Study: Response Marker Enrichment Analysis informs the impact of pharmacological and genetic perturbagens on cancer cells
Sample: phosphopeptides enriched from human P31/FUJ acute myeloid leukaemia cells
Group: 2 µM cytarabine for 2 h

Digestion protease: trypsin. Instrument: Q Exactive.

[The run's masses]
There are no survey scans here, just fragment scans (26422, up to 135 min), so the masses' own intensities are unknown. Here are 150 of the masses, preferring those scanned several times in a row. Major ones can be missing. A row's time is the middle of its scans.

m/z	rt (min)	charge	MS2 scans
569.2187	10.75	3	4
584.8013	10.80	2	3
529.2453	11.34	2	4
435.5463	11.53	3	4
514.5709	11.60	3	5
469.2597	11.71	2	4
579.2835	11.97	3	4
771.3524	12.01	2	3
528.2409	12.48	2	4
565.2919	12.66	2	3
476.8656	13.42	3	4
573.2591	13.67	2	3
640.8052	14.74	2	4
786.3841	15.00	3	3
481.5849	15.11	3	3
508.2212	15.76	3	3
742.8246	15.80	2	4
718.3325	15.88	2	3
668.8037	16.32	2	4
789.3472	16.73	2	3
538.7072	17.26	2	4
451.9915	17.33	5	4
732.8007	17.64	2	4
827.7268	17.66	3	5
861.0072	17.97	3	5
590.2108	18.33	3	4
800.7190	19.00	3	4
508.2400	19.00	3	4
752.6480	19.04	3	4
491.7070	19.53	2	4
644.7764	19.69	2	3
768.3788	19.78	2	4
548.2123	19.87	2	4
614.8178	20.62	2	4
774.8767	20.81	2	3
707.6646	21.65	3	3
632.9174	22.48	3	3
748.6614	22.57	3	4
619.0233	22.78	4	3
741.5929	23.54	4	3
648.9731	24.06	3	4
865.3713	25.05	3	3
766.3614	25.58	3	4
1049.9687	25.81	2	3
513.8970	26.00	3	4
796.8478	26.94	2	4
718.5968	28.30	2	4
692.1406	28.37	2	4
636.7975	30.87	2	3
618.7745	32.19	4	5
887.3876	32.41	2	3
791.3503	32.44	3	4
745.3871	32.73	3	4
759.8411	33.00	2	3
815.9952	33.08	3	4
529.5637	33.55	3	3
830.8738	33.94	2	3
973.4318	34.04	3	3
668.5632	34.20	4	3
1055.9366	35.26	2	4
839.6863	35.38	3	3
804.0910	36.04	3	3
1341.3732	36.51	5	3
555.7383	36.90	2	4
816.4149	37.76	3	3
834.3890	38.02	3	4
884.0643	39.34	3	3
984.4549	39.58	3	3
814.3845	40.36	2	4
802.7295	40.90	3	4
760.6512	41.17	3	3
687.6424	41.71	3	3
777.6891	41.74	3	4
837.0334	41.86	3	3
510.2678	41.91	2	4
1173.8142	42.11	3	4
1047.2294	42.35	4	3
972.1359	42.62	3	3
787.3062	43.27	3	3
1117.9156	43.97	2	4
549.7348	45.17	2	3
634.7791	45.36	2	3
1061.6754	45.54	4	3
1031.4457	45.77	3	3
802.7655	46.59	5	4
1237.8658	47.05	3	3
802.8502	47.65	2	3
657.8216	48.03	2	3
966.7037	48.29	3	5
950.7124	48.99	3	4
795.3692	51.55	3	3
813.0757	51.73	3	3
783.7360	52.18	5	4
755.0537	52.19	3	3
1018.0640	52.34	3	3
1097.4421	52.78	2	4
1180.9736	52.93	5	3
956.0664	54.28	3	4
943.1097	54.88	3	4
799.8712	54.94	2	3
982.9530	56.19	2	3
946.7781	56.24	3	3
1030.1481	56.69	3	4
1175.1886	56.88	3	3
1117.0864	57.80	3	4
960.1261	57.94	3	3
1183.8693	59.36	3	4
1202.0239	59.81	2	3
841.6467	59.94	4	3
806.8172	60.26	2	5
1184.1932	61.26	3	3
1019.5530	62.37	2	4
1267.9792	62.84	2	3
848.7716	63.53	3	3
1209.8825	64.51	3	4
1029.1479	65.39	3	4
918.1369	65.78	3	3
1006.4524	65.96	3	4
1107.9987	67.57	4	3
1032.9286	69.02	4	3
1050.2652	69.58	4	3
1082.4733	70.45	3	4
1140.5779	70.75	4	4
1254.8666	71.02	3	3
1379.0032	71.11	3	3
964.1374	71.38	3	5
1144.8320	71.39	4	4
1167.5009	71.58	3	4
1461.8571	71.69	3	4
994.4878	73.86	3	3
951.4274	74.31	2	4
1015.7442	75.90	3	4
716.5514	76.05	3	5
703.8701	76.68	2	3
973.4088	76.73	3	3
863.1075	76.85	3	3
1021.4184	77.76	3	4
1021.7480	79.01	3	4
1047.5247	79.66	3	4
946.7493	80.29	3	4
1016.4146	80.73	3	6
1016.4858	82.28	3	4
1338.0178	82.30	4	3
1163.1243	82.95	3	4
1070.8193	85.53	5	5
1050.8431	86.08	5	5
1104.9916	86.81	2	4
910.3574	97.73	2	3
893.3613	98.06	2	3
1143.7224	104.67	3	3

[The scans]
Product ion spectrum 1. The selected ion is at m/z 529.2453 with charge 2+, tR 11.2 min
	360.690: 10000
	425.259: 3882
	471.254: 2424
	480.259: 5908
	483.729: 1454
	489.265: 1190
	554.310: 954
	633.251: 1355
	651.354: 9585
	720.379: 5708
Matches:
  [-17.0265]-QKS[+79.9663]PEIHR (99%)
Source protein: Bcl-2-associated transcription factor 1 (BCLAF1, Q9NYF8)
Peak identities:
y6-H3PO4^2: 360.690
y3: 425.259
parent-H3PO4^2: 480.259
y4: 554.310
y5: 651.354
y6-H3PO4: 720.379

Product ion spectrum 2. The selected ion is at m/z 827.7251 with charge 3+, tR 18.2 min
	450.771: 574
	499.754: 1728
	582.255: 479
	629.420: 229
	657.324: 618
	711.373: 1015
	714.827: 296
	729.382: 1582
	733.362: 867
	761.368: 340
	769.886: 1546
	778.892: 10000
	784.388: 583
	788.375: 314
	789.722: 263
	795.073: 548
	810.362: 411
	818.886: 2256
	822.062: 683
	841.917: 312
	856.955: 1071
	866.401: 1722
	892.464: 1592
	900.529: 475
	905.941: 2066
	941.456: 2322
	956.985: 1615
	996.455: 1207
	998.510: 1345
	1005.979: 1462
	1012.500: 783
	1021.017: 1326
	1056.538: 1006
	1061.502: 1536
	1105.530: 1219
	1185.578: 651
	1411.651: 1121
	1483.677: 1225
Matches:
  EAAAQEAGADTPGKGEPPAPKS[+79.9663]PPK (90%)
Source protein: Isoform 2 of Formin-like protein 1 (FMNL1, O95466-2) (or a close relative)
Peak identities:
y9-H3PO4^2: 450.771
y9^2: 499.754
b6-H2O: 582.255
y6: 733.362
y15^2: 784.388
parent-H3PO4^3: 795.073
parent-NH3^3: 822.062
y16^2: 841.917
y18-H3PO4^2: 856.955
b19-NH3^2: 866.401
y19-H3PO4^2: 892.464
y9-H3PO4: 900.529
y18^2: 905.941
y19^2: 941.456
y20-H3PO4^2: 956.985
y9: 998.510
y20^2: 1005.979
y21-H3PO4^2: 1021.017
y22-H3PO4^2: 1056.538
y21-NH3^2: 1061.502
y22^2: 1105.530
b16: 1483.677

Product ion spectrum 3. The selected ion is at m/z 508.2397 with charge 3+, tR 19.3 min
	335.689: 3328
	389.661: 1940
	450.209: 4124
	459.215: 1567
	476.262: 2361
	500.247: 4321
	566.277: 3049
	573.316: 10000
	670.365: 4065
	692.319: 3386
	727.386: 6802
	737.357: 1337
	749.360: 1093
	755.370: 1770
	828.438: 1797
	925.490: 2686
Matches:
  HRHS[+79.9663]PTGPPGFPR (99%)
Source protein: RNA-binding protein 10 (RBM10, P98175)
Peak identities:
y6^2: 335.689
b6-H2O^2: 389.661
y4: 476.262
b4-H3PO4: 500.247
y5: 573.316
y6: 670.365
y7: 727.386
b7-H3PO4: 755.370
y8: 828.438
y9: 925.490

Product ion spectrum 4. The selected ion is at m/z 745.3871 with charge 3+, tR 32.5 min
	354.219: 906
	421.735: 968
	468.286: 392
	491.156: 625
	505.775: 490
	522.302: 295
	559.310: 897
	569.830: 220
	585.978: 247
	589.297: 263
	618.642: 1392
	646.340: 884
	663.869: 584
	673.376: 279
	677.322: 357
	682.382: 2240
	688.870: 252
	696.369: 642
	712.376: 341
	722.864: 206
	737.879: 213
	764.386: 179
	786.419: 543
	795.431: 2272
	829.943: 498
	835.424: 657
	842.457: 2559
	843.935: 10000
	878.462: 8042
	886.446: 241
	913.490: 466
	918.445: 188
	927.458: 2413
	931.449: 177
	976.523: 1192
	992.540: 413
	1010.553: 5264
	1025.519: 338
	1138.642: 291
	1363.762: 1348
Matches:
  LAPVPS[+79.9663]PEPQKPAPVSPESVK (99%)
Source protein: Chromosome alignment-maintaining phosphoprotein 1 (CHAMP1, Q96JM3)
Peak identities:
y8^2: 421.735
internal PS[+79.9663]PE: 491.156
y10^2: 505.775
internal PQKPA: 522.302
y5: 559.310
y11^2: 569.830
y6: 646.340
y13-H2O^2: 673.376
y13^2: 682.382
y15-H2O^2: 786.419
y15^2: 795.431
y16-H3PO4^2: 829.943
y8: 842.457
y17-H3PO4^2: 878.462
y9: 913.490
y17-H2O^2: 918.445
y17^2: 927.458
y19-H3PO4^2: 976.523
y10-H2O: 992.540
y10: 1010.553
y19^2: 1025.519
y11: 1138.642
y13: 1363.762

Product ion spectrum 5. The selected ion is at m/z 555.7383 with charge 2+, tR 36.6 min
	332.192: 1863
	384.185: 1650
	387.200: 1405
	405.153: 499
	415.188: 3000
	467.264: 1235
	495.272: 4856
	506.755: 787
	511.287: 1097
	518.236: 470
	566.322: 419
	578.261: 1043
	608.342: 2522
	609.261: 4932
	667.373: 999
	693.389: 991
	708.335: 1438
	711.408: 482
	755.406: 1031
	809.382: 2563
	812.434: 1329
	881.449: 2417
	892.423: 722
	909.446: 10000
Matches:
  MS[+79.9663]GFIYQGK (99%)
Source protein: Rho guanine nucleotide exchange factor 6 (ARHGEF6, Q15052) (or a close relative)
Peak identities:
y3: 332.192
b4-H3PO4: 405.153
parent-H3PO4^2: 506.755
b5-H3PO4: 518.236
y5: 608.342
y6: 755.406
y7: 812.434
y8-H3PO4: 881.449

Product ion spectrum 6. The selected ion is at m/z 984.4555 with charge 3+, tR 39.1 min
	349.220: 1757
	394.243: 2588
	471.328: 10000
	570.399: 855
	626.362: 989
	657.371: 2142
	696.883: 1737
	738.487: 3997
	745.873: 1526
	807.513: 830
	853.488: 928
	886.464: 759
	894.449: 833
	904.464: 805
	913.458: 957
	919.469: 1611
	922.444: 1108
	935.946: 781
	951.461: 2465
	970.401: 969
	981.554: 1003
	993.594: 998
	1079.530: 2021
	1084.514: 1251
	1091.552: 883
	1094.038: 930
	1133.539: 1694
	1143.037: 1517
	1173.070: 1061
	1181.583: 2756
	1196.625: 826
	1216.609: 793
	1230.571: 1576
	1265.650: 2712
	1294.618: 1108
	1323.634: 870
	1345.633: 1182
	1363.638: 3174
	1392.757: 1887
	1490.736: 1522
Matches:
  KPPAPPS[+79.9663]PVQSQS[+79.9663]PSTNWS[+79.9663]PAVPVKK (85%)
Source protein: Serine/arginine repetitive matrix protein 1 (SRRM1, Q8IYB3)
Peak identities:
b4: 394.243
y4: 471.328
y5: 570.399
b7-H3PO4: 657.371
y13-H3PO4^2: 696.883
y7: 738.487
y13^2: 745.873
y8-H3PO4: 807.513
b9-H3PO4: 853.488
b9: 951.461
b10-H3PO4: 981.554
y9-H3PO4: 993.594
b10: 1079.530
y9: 1091.552
b12-H3PO4: 1196.625
y22-H3PO4^2: 1230.571
b12: 1294.618
b13-H3PO4: 1363.638
y13-H3PO4: 1392.757
y13: 1490.736

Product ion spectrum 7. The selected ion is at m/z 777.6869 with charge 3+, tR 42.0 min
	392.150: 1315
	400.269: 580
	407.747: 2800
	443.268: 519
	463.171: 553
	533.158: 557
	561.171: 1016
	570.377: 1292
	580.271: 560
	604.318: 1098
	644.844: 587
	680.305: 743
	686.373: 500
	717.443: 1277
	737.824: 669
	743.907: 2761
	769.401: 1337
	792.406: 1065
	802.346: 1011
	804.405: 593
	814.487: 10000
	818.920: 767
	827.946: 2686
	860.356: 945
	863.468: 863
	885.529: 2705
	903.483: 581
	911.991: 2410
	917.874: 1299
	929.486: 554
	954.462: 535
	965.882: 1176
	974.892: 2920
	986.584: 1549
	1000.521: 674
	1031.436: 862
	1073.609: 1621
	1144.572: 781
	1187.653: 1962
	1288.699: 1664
Matches:
  ENS[+79.9663]PAVS[+79.9663]PTTNSTAPFGLKPR (98%)
Source protein: Leucine-rich repeat and calponin homology domain-containing protein 1 (LRCH1, Q9Y2L9)
Peak identities:
y3: 400.269
y7^2: 407.747
y8^2: 443.268
b5-H2O: 561.171
y5: 570.377
b6-H3PO4: 580.271
y12^2: 644.844
y13-H2O^2: 686.373
y6: 717.443
y14^2: 743.907
y7: 814.487
y16-H3PO4^2: 827.946
y17-H3PO4^2: 863.468
y8: 885.529
y18-H3PO4^2: 911.991
y9: 986.584
y10: 1073.609
y11: 1187.653
y12: 1288.699

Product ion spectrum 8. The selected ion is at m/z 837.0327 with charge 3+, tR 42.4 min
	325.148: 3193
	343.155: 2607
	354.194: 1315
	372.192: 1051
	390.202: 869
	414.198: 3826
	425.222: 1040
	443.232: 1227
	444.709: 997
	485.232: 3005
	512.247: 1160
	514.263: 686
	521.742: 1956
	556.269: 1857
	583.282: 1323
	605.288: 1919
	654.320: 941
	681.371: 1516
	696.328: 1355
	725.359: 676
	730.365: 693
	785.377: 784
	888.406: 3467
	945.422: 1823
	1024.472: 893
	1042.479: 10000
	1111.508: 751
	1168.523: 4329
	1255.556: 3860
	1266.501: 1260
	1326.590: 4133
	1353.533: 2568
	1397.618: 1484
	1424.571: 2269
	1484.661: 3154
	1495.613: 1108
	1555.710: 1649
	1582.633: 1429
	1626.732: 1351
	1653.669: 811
Matches:
  [+42.0106]-AASAAAASAAAASAASGS[+79.9663]PGPGEGSAGGEK (99%)
Source protein: Transcription intermediary factor 1-beta (TRIM28, Q13263)
Peak identities:
b4-H2O: 325.148
b4: 343.155
y4-H2O: 372.192
y4: 390.202
b5: 414.198
y5-H2O: 443.232
y10^2: 444.709
b6: 485.232
y12^2: 521.742
b7: 556.269
y7: 605.288
b9-H2O: 696.328
b10: 785.377
y10: 888.406
y11: 945.422
y12-H2O: 1024.472
y12: 1042.479
y13-H3PO4: 1111.508
y14-H3PO4: 1168.523
y15-H3PO4: 1255.556
y14: 1266.501
y16-H3PO4: 1326.590
y15: 1353.533
y17-H3PO4: 1397.618
y16: 1424.571
y18-H3PO4: 1484.661
y17: 1495.613
y19-H3PO4: 1555.710
y18: 1582.633
y20-H3PO4: 1626.732
y19: 1653.669

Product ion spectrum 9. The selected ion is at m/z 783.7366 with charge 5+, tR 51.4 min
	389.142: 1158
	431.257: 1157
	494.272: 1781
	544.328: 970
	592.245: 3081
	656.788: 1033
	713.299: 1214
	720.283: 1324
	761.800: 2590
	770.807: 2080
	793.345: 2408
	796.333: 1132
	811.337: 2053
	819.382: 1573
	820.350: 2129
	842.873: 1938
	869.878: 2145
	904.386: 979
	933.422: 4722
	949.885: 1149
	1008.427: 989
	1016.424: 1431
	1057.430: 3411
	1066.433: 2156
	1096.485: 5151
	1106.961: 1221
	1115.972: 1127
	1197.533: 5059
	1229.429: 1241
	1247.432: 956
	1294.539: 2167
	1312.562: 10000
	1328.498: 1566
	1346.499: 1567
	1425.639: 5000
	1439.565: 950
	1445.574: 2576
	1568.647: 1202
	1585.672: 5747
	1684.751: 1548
Matches:
  AKS[+79.9663]PQPPVEEEDEHFDDTVVC[+57.0215]LDTYNC[+57.0215]DLHFK (90%)
Source protein: Heterogeneous nuclear ribonucleoprotein U (HNRNPU, Q00839)
Peak identities:
b5-H3PO4: 494.272
y4: 544.328
b5: 592.245
y10^2: 656.788
y12^2: 793.345
y6: 819.382
y13^2: 842.873
y7: 933.422
b16-NH3^2: 949.885
b18-H2O^2: 1057.430
b18^2: 1066.433
y8: 1096.485
b19-H2O^2: 1106.961
b19^2: 1115.972
y9: 1197.533
y10-H2O: 1294.539
y10: 1312.562
y11: 1425.639
y12-NH3: 1568.647
y12: 1585.672
y13: 1684.751

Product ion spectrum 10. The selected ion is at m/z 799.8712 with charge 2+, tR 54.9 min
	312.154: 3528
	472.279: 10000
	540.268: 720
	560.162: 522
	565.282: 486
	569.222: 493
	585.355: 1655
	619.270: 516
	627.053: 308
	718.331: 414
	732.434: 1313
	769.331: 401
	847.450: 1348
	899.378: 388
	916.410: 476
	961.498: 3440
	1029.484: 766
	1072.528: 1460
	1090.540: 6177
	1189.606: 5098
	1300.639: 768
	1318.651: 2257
Matches:
  S[+79.9663]IEVENDFLPVEK (99%)
Source protein: SH3 domain-containing kinase-binding protein 1 (SH3KBP1, Q96B97)
Peak identities:
b3-H3PO4: 312.154
y4: 472.279
b5-H3PO4: 540.268
y5: 585.355
y6: 732.434
b7-H3PO4: 769.331
y7: 847.450
b8-H3PO4: 916.410
y8: 961.498
b9-H3PO4: 1029.484
y9-H2O: 1072.528
y9: 1090.540
y10: 1189.606
y11-H2O: 1300.639
y11: 1318.651

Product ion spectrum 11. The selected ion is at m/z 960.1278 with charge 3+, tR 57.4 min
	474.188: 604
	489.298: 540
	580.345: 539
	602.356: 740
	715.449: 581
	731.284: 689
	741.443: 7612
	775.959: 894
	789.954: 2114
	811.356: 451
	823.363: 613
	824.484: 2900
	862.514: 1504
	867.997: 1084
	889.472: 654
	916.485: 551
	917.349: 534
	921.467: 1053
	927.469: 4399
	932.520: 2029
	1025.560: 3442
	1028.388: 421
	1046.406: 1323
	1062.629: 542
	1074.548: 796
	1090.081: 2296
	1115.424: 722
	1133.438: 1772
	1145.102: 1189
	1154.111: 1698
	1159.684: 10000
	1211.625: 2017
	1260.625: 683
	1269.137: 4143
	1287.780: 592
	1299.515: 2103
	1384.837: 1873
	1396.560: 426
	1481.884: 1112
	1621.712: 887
Matches:
  DKDDQEWESPS[+79.9663]PPKPTVFISGVIAR (99%)
Source protein: Death-associated protein 1 (DAP, P51397)
Peak identities:
b4: 474.188
y11^2: 580.345
y6: 602.356
y7: 715.449
b6: 731.284
y14^2: 741.443
y15-H3PO4^2: 775.959
b14-H3PO4^2: 811.356
y16-H3PO4^2: 824.484
y8: 862.514
y17-H3PO4^2: 867.997
parent-H3PO4^3: 927.469
y18-H3PO4^2: 932.520
y19-H3PO4^2: 1025.560
b8-H2O: 1028.388
b8: 1046.406
y10: 1062.629
y19^2: 1074.548
y20-H3PO4^2: 1090.081
b9-H2O: 1115.424
b9: 1133.438
y21-H3PO4^2: 1154.111
y11: 1159.684
y22-H3PO4^2: 1211.625
y23-H3PO4^2: 1269.137
y12: 1287.780
b11-H3PO4: 1299.515
y13: 1384.837
b12-H3PO4: 1396.560
y14: 1481.884
b14-H3PO4: 1621.712

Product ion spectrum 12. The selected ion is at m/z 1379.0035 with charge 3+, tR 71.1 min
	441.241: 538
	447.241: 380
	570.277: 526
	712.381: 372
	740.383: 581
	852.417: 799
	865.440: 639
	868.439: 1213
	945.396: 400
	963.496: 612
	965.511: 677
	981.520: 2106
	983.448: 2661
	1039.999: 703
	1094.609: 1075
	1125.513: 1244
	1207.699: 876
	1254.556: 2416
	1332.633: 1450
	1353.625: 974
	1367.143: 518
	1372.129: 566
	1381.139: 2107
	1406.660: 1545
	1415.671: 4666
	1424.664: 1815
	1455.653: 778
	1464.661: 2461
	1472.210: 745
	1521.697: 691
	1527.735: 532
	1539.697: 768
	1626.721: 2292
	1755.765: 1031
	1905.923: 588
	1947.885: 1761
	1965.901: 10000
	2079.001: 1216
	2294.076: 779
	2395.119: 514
Matches:
  IIPTLEEGLQLPS[+79.9663]PTATSQLPLESDAVEC[+57.0215]LNYQHYK (90%)
Source protein: Heterogeneous nuclear ribonucleoprotein K (HNRNPK, P61978)
Peak identities:
internal PTLEE: 570.277
y16^2: 983.448
y17^2: 1039.999
b10: 1094.609
y8: 1125.513
b11: 1207.699
y9: 1254.556
y23^2: 1332.633
y10: 1353.625
y24-H3PO4^2: 1367.143
y11-H2O: 1406.660
y25-H3PO4^2: 1415.671
y11: 1424.664
y25-H2O^2: 1455.653
y25^2: 1464.661
y26-H3PO4^2: 1472.210
y12: 1539.697
y13: 1626.721
y14: 1755.765
y34-H3PO4^2: 1905.923
y16-H2O: 1947.885
y16: 1965.901
y17: 2079.001
y19: 2294.076
y20: 2395.119

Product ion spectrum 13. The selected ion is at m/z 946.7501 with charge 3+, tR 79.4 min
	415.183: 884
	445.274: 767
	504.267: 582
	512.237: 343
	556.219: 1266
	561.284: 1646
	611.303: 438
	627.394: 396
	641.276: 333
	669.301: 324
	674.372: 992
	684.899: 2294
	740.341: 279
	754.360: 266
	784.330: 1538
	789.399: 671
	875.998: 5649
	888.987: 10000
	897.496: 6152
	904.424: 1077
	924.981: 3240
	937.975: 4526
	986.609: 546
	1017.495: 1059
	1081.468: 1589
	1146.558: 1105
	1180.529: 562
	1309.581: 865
Matches:
  DGELPVEDDIDLS[+79.9663]DVELDDLGKDEL (90%)
Source protein: Protein disulfide-isomerase A6 (PDIA6, Q15084)
Peak identities:
b4: 415.183
y4: 504.267
b5: 512.237
y5: 561.284
b6: 611.303
y6: 674.372
b7: 740.341
y7: 789.399
y8: 904.424
y9: 1017.495
y10: 1146.558

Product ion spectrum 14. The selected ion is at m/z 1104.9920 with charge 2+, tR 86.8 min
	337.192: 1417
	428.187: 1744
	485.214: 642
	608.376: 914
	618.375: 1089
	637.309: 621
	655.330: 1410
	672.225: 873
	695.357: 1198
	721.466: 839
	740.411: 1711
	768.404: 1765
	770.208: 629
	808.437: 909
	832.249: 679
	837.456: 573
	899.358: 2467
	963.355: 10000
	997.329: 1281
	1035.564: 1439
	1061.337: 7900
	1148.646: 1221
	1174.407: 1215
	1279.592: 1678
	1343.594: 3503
Matches:
  GLGLPGC[+57.0215]IPGLLPENS[+79.9663]M[+15.9949]DC[+57.0215]I (60%)
Source protein: Histone chaperone ASF1B (ASF1B, Q9NVP2), if the peptide is right
Peak identities:
b7-H2O: 637.309
b7: 655.330
a8: 740.411
b8: 768.404
internal PENS[+79.9663]M[+15.9949]D: 770.208
y8-H3PO4: 963.355
y8-CH4SO: 997.329
b11: 1035.564
y8: 1061.337
b12: 1148.646
y9: 1174.407
y12-H3PO4: 1343.594

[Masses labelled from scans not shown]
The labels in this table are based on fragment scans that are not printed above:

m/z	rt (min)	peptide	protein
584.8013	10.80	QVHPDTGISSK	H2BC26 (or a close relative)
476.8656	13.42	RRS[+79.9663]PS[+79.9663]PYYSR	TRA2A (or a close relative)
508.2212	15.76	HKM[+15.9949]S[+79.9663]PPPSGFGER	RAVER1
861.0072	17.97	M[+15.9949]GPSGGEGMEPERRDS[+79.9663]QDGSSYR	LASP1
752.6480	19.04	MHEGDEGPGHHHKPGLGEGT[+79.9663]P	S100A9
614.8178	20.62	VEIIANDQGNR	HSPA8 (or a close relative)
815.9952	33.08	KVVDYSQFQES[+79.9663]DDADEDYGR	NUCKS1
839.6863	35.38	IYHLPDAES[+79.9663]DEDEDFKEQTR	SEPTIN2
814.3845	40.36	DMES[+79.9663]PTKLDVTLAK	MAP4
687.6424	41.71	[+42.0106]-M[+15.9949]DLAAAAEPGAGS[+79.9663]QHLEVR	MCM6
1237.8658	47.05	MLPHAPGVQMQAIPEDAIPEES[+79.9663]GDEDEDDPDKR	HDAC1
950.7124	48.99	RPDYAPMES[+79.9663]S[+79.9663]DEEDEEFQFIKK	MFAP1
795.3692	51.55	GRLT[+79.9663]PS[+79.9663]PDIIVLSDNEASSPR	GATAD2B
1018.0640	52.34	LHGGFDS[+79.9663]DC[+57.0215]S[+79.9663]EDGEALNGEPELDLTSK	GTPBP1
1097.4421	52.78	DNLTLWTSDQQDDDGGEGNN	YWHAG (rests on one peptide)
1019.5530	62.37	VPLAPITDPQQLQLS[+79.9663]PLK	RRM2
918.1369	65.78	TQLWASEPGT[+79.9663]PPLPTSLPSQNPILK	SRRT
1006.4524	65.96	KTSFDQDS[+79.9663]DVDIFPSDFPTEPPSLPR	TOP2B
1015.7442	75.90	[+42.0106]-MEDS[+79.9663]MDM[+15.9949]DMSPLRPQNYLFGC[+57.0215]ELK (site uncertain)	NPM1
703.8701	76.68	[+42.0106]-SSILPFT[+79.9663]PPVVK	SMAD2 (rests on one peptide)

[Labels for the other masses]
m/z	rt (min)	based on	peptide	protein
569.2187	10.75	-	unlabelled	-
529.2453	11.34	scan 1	[-17.0265]-QKS[+79.9663]PEIHR	BCLAF1
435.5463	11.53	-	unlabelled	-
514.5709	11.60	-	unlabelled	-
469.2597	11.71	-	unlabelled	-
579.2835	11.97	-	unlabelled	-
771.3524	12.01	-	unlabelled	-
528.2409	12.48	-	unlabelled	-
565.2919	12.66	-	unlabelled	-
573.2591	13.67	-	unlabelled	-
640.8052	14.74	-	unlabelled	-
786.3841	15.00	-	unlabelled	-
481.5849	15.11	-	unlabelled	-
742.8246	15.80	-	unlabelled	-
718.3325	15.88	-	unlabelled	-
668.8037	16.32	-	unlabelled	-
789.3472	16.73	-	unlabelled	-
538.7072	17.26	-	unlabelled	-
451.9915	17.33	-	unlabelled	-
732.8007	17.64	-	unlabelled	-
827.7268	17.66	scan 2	EAAAQEAGADTPGKGEPPAPKS[+79.9663]PPK	FMNL1 (or a close relative)
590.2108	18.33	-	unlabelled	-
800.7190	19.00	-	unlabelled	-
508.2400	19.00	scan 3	HRHS[+79.9663]PTGPPGFPR	RBM10
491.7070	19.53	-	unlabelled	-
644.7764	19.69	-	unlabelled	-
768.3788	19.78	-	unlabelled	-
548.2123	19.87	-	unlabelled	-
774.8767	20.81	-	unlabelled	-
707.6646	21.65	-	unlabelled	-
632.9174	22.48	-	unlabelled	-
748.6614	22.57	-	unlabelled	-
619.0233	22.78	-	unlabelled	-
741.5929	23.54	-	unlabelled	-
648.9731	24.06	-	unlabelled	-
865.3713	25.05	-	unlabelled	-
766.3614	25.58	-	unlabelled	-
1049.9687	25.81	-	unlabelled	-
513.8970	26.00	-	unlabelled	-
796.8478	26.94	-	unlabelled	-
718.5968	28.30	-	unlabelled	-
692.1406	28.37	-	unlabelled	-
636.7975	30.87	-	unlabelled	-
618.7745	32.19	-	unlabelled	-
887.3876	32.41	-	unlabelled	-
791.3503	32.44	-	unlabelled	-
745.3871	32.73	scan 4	LAPVPS[+79.9663]PEPQKPAPVSPESVK	CHAMP1
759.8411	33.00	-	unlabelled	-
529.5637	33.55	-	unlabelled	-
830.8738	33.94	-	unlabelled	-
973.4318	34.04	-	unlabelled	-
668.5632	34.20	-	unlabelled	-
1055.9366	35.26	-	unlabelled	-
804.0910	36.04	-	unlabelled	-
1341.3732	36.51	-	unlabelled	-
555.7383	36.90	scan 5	MS[+79.9663]GFIYQGK	ARHGEF6 (or a close relative)
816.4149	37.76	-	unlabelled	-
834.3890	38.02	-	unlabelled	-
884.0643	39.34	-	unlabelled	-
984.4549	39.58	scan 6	KPPAPPS[+79.9663]PVQSQS[+79.9663]PSTNWS[+79.9663]PAVPVKK	SRRM1
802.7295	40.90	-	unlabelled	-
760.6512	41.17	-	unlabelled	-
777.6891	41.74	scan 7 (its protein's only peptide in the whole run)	ENS[+79.9663]PAVS[+79.9663]PTTNSTAPFGLKPR	LRCH1 (rests on one peptide)
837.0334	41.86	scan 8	[+42.0106]-AASAAAASAAAASAASGS[+79.9663]PGPGEGSAGGEK	TRIM28
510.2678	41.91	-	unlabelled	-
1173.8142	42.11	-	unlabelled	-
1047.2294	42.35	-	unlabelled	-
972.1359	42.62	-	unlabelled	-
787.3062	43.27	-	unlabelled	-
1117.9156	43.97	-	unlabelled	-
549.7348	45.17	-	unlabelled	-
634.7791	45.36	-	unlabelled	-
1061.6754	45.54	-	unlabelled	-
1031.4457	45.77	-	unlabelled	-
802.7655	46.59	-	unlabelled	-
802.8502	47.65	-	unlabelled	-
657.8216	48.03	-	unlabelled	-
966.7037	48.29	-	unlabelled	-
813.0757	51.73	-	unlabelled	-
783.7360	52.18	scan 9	AKS[+79.9663]PQPPVEEEDEHFDDTVVC[+57.0215]LDTYNC[+57.0215]DLHFK	HNRNPU
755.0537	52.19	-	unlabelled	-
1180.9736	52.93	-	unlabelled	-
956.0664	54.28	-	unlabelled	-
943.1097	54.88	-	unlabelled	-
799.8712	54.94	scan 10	S[+79.9663]IEVENDFLPVEK	SH3KBP1
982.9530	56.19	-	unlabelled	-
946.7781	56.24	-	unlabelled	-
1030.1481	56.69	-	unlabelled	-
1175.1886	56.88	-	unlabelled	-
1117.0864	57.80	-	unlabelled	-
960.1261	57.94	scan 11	DKDDQEWESPS[+79.9663]PPKPTVFISGVIAR	DAP
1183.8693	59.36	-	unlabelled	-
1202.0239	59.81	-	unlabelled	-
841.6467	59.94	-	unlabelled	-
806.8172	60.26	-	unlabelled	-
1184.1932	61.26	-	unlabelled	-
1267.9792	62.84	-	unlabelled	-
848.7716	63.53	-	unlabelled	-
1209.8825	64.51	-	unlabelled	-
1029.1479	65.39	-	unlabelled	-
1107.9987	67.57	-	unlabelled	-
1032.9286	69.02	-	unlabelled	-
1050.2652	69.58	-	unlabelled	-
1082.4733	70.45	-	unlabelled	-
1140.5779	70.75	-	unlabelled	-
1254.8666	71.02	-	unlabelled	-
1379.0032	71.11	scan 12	IIPTLEEGLQLPS[+79.9663]PTATSQLPLESDAVEC[+57.0215]LNYQHYK	HNRNPK
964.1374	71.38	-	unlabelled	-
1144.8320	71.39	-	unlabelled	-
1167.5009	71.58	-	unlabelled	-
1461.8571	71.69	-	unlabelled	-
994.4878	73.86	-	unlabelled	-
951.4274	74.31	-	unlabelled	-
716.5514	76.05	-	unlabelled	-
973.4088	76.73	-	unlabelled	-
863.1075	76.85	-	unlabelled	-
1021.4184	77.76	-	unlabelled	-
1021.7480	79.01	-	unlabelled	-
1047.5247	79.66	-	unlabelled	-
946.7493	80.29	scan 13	DGELPVEDDIDLS[+79.9663]DVELDDLGKDEL	PDIA6
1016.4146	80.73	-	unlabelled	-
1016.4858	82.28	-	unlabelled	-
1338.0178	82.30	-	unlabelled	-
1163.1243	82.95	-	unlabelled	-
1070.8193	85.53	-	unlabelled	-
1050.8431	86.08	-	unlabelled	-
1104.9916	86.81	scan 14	GLGLPGC[+57.0215]IPGLLPENS[+79.9663]M[+15.9949]DC[+57.0215]I (uncertain)	ASF1B, if the peptide is right
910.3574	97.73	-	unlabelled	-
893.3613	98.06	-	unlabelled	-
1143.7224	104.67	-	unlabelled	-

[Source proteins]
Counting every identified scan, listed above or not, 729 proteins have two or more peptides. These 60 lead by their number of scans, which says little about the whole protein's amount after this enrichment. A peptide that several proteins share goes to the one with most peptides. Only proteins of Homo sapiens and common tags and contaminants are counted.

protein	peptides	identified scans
Nucleophosmin (NPM1, P06748)	15	144
Serine/arginine repetitive matrix protein 2 (SRRM2, Q9UQ35)	40	112
Retinoblastoma-associated protein (RB1, P06400)	14	72
Eukaryotic translation initiation factor 4E-binding protein 1 (EIF4EBP1, Q13541)	4	51
Heterogeneous nuclear ribonucleoprotein U (HNRNPU, Q00839)	6	48
Transcription intermediary factor 1-beta (TRIM28, Q13263)	9	44
Interferon regulatory factor 2-binding protein 2 (IRF2BP2, Q7Z5L9)	10	43
Serine/arginine repetitive matrix protein 1 (SRRM1, Q8IYB3)	13	40
Lymphocyte-specific protein 1 (LSP1, P33241)	5	40
Large ribosomal subunit protein P2 (RPLP2, P05387)	7	38
Protein S100-A9 (S100A9, P06702)	2	34
Bcl-2-associated transcription factor 1 (BCLAF1, Q9NYF8)	13	32
DNA topoisomerase 2-beta (TOP2B, Q02880)	11	32
Protein LSM14 homolog A (LSM14A, Q8ND56)	8	32
Cofilin-1 (CFL1, P23528)	5	32
Histone H1.5 (H1-5, P16401)	5	32
Histone deacetylase 2 (HDAC2, Q92769)	4	32
Heat shock cognate 71 kDa protein (HSPA8, P11142)	5	31
Alpha-S1-casein (CSN1S1, P02662, Bos taurus), a common contaminant	3	29
Reticulon-4 (RTN4, Q9NQC3)	3	27
La-related protein 1 (LARP1, Q6PKG0)	10	26
DNA replication licensing factor MCM2 (MCM2, P49736)	8	26
Stathmin (STMN1, P16949)	5	26
Eukaryotic translation initiation factor 2 subunit 2 (EIF2S2, P20042)	5	26
Poly(rC)-binding protein 1 (PCBP1, Q15365)	3	26
TP53-binding protein 1 (TP53BP1, Q12888)	18	25
Heat shock protein HSP 90-beta (HSP90AB1, P08238)	11	25
Chromosome alignment-maintaining phosphoprotein 1 (CHAMP1, Q96JM3)	10	25
RAS protein activator like-3 (RASAL3, Q86YV0)	9	23
Prostaglandin E synthase 3 (PTGES3, Q15185)	6	23
Rho guanine nucleotide exchange factor 2 (ARHGEF2, Q92974)	5	23
Histone deacetylase 1 (HDAC1, Q13547)	3	23
Thyroid hormone receptor-associated protein 3 (THRAP3, Q9Y2W1)	11	21
Actin, cytoplasmic 2 (ACTG1, P63261)	9	21
ATP-binding cassette sub-family F member 1 (ABCF1, Q8NE71)	4	21
Ubiquitin-associated protein 2-like (UBAP2L, Q14157)	5	20
Lamina-associated polypeptide 2, isoform alpha (TMPO, P42166)	4	20
Serine protease 1 (PRSS1, P00760, Bos taurus), a common contaminant	5	19
Extended synaptotagmin-2 (ESYT2, A0FGR8)	3	19
Zinc finger CCCH domain-containing protein 13 (ZC3H13, Q5T200)	11	18
Treacle protein (TCOF1, Q13428)	10	18
Insulin receptor substrate 2 (IRS2, Q9Y4H2)	11	17
Rho GTPase-activating protein 45 (ARHGAP45, Q92619)	10	17
Plastin-2 (LCP1, P13796)	9	17
Microtubule-associated protein 4 (MAP4, P27816)	9	17
Zyxin (ZYX, Q15942)	8	17
Splicing factor, arginine/serine-rich 19 (SCAF1, Q9H7N4)	7	17
Pyruvate dehydrogenase E1 component subunit alpha, somatic form, mitochondrial (PDHA1, P08559)	2	17
Mediator of DNA damage checkpoint protein 1 (MDC1, Q14676)	10	16
Zinc finger C3HC-type protein 1 (ZC3HC1, Q86WB0)	8	16
RalBP1-associated Eps domain-containing protein 1 (REPS1, Q96D71)	5	16
SAM and SH3 domain-containing protein 3 (SASH3, O75995)	5	16
Hsp90 co-chaperone Cdc37 (CDC37, Q16543)	4	16
Poly(rC)-binding protein 2 (PCBP2, Q15366)	2	16
Probable ATP-dependent RNA helicase DDX46 (DDX46, Q7L014)	2	16
E3 ubiquitin-protein ligase MYCBP2 (MYCBP2, O75592)	7	15
Bridging integrator 2 (BIN2, Q9UBW5)	7	15
DNA topoisomerase 2-alpha (TOP2A, P11388)	6	15
Alpha-S2-casein (CSN1S2, P02663, Bos taurus), a common contaminant	4	15
Alpha-enolase (ENO1, P06733)	10	14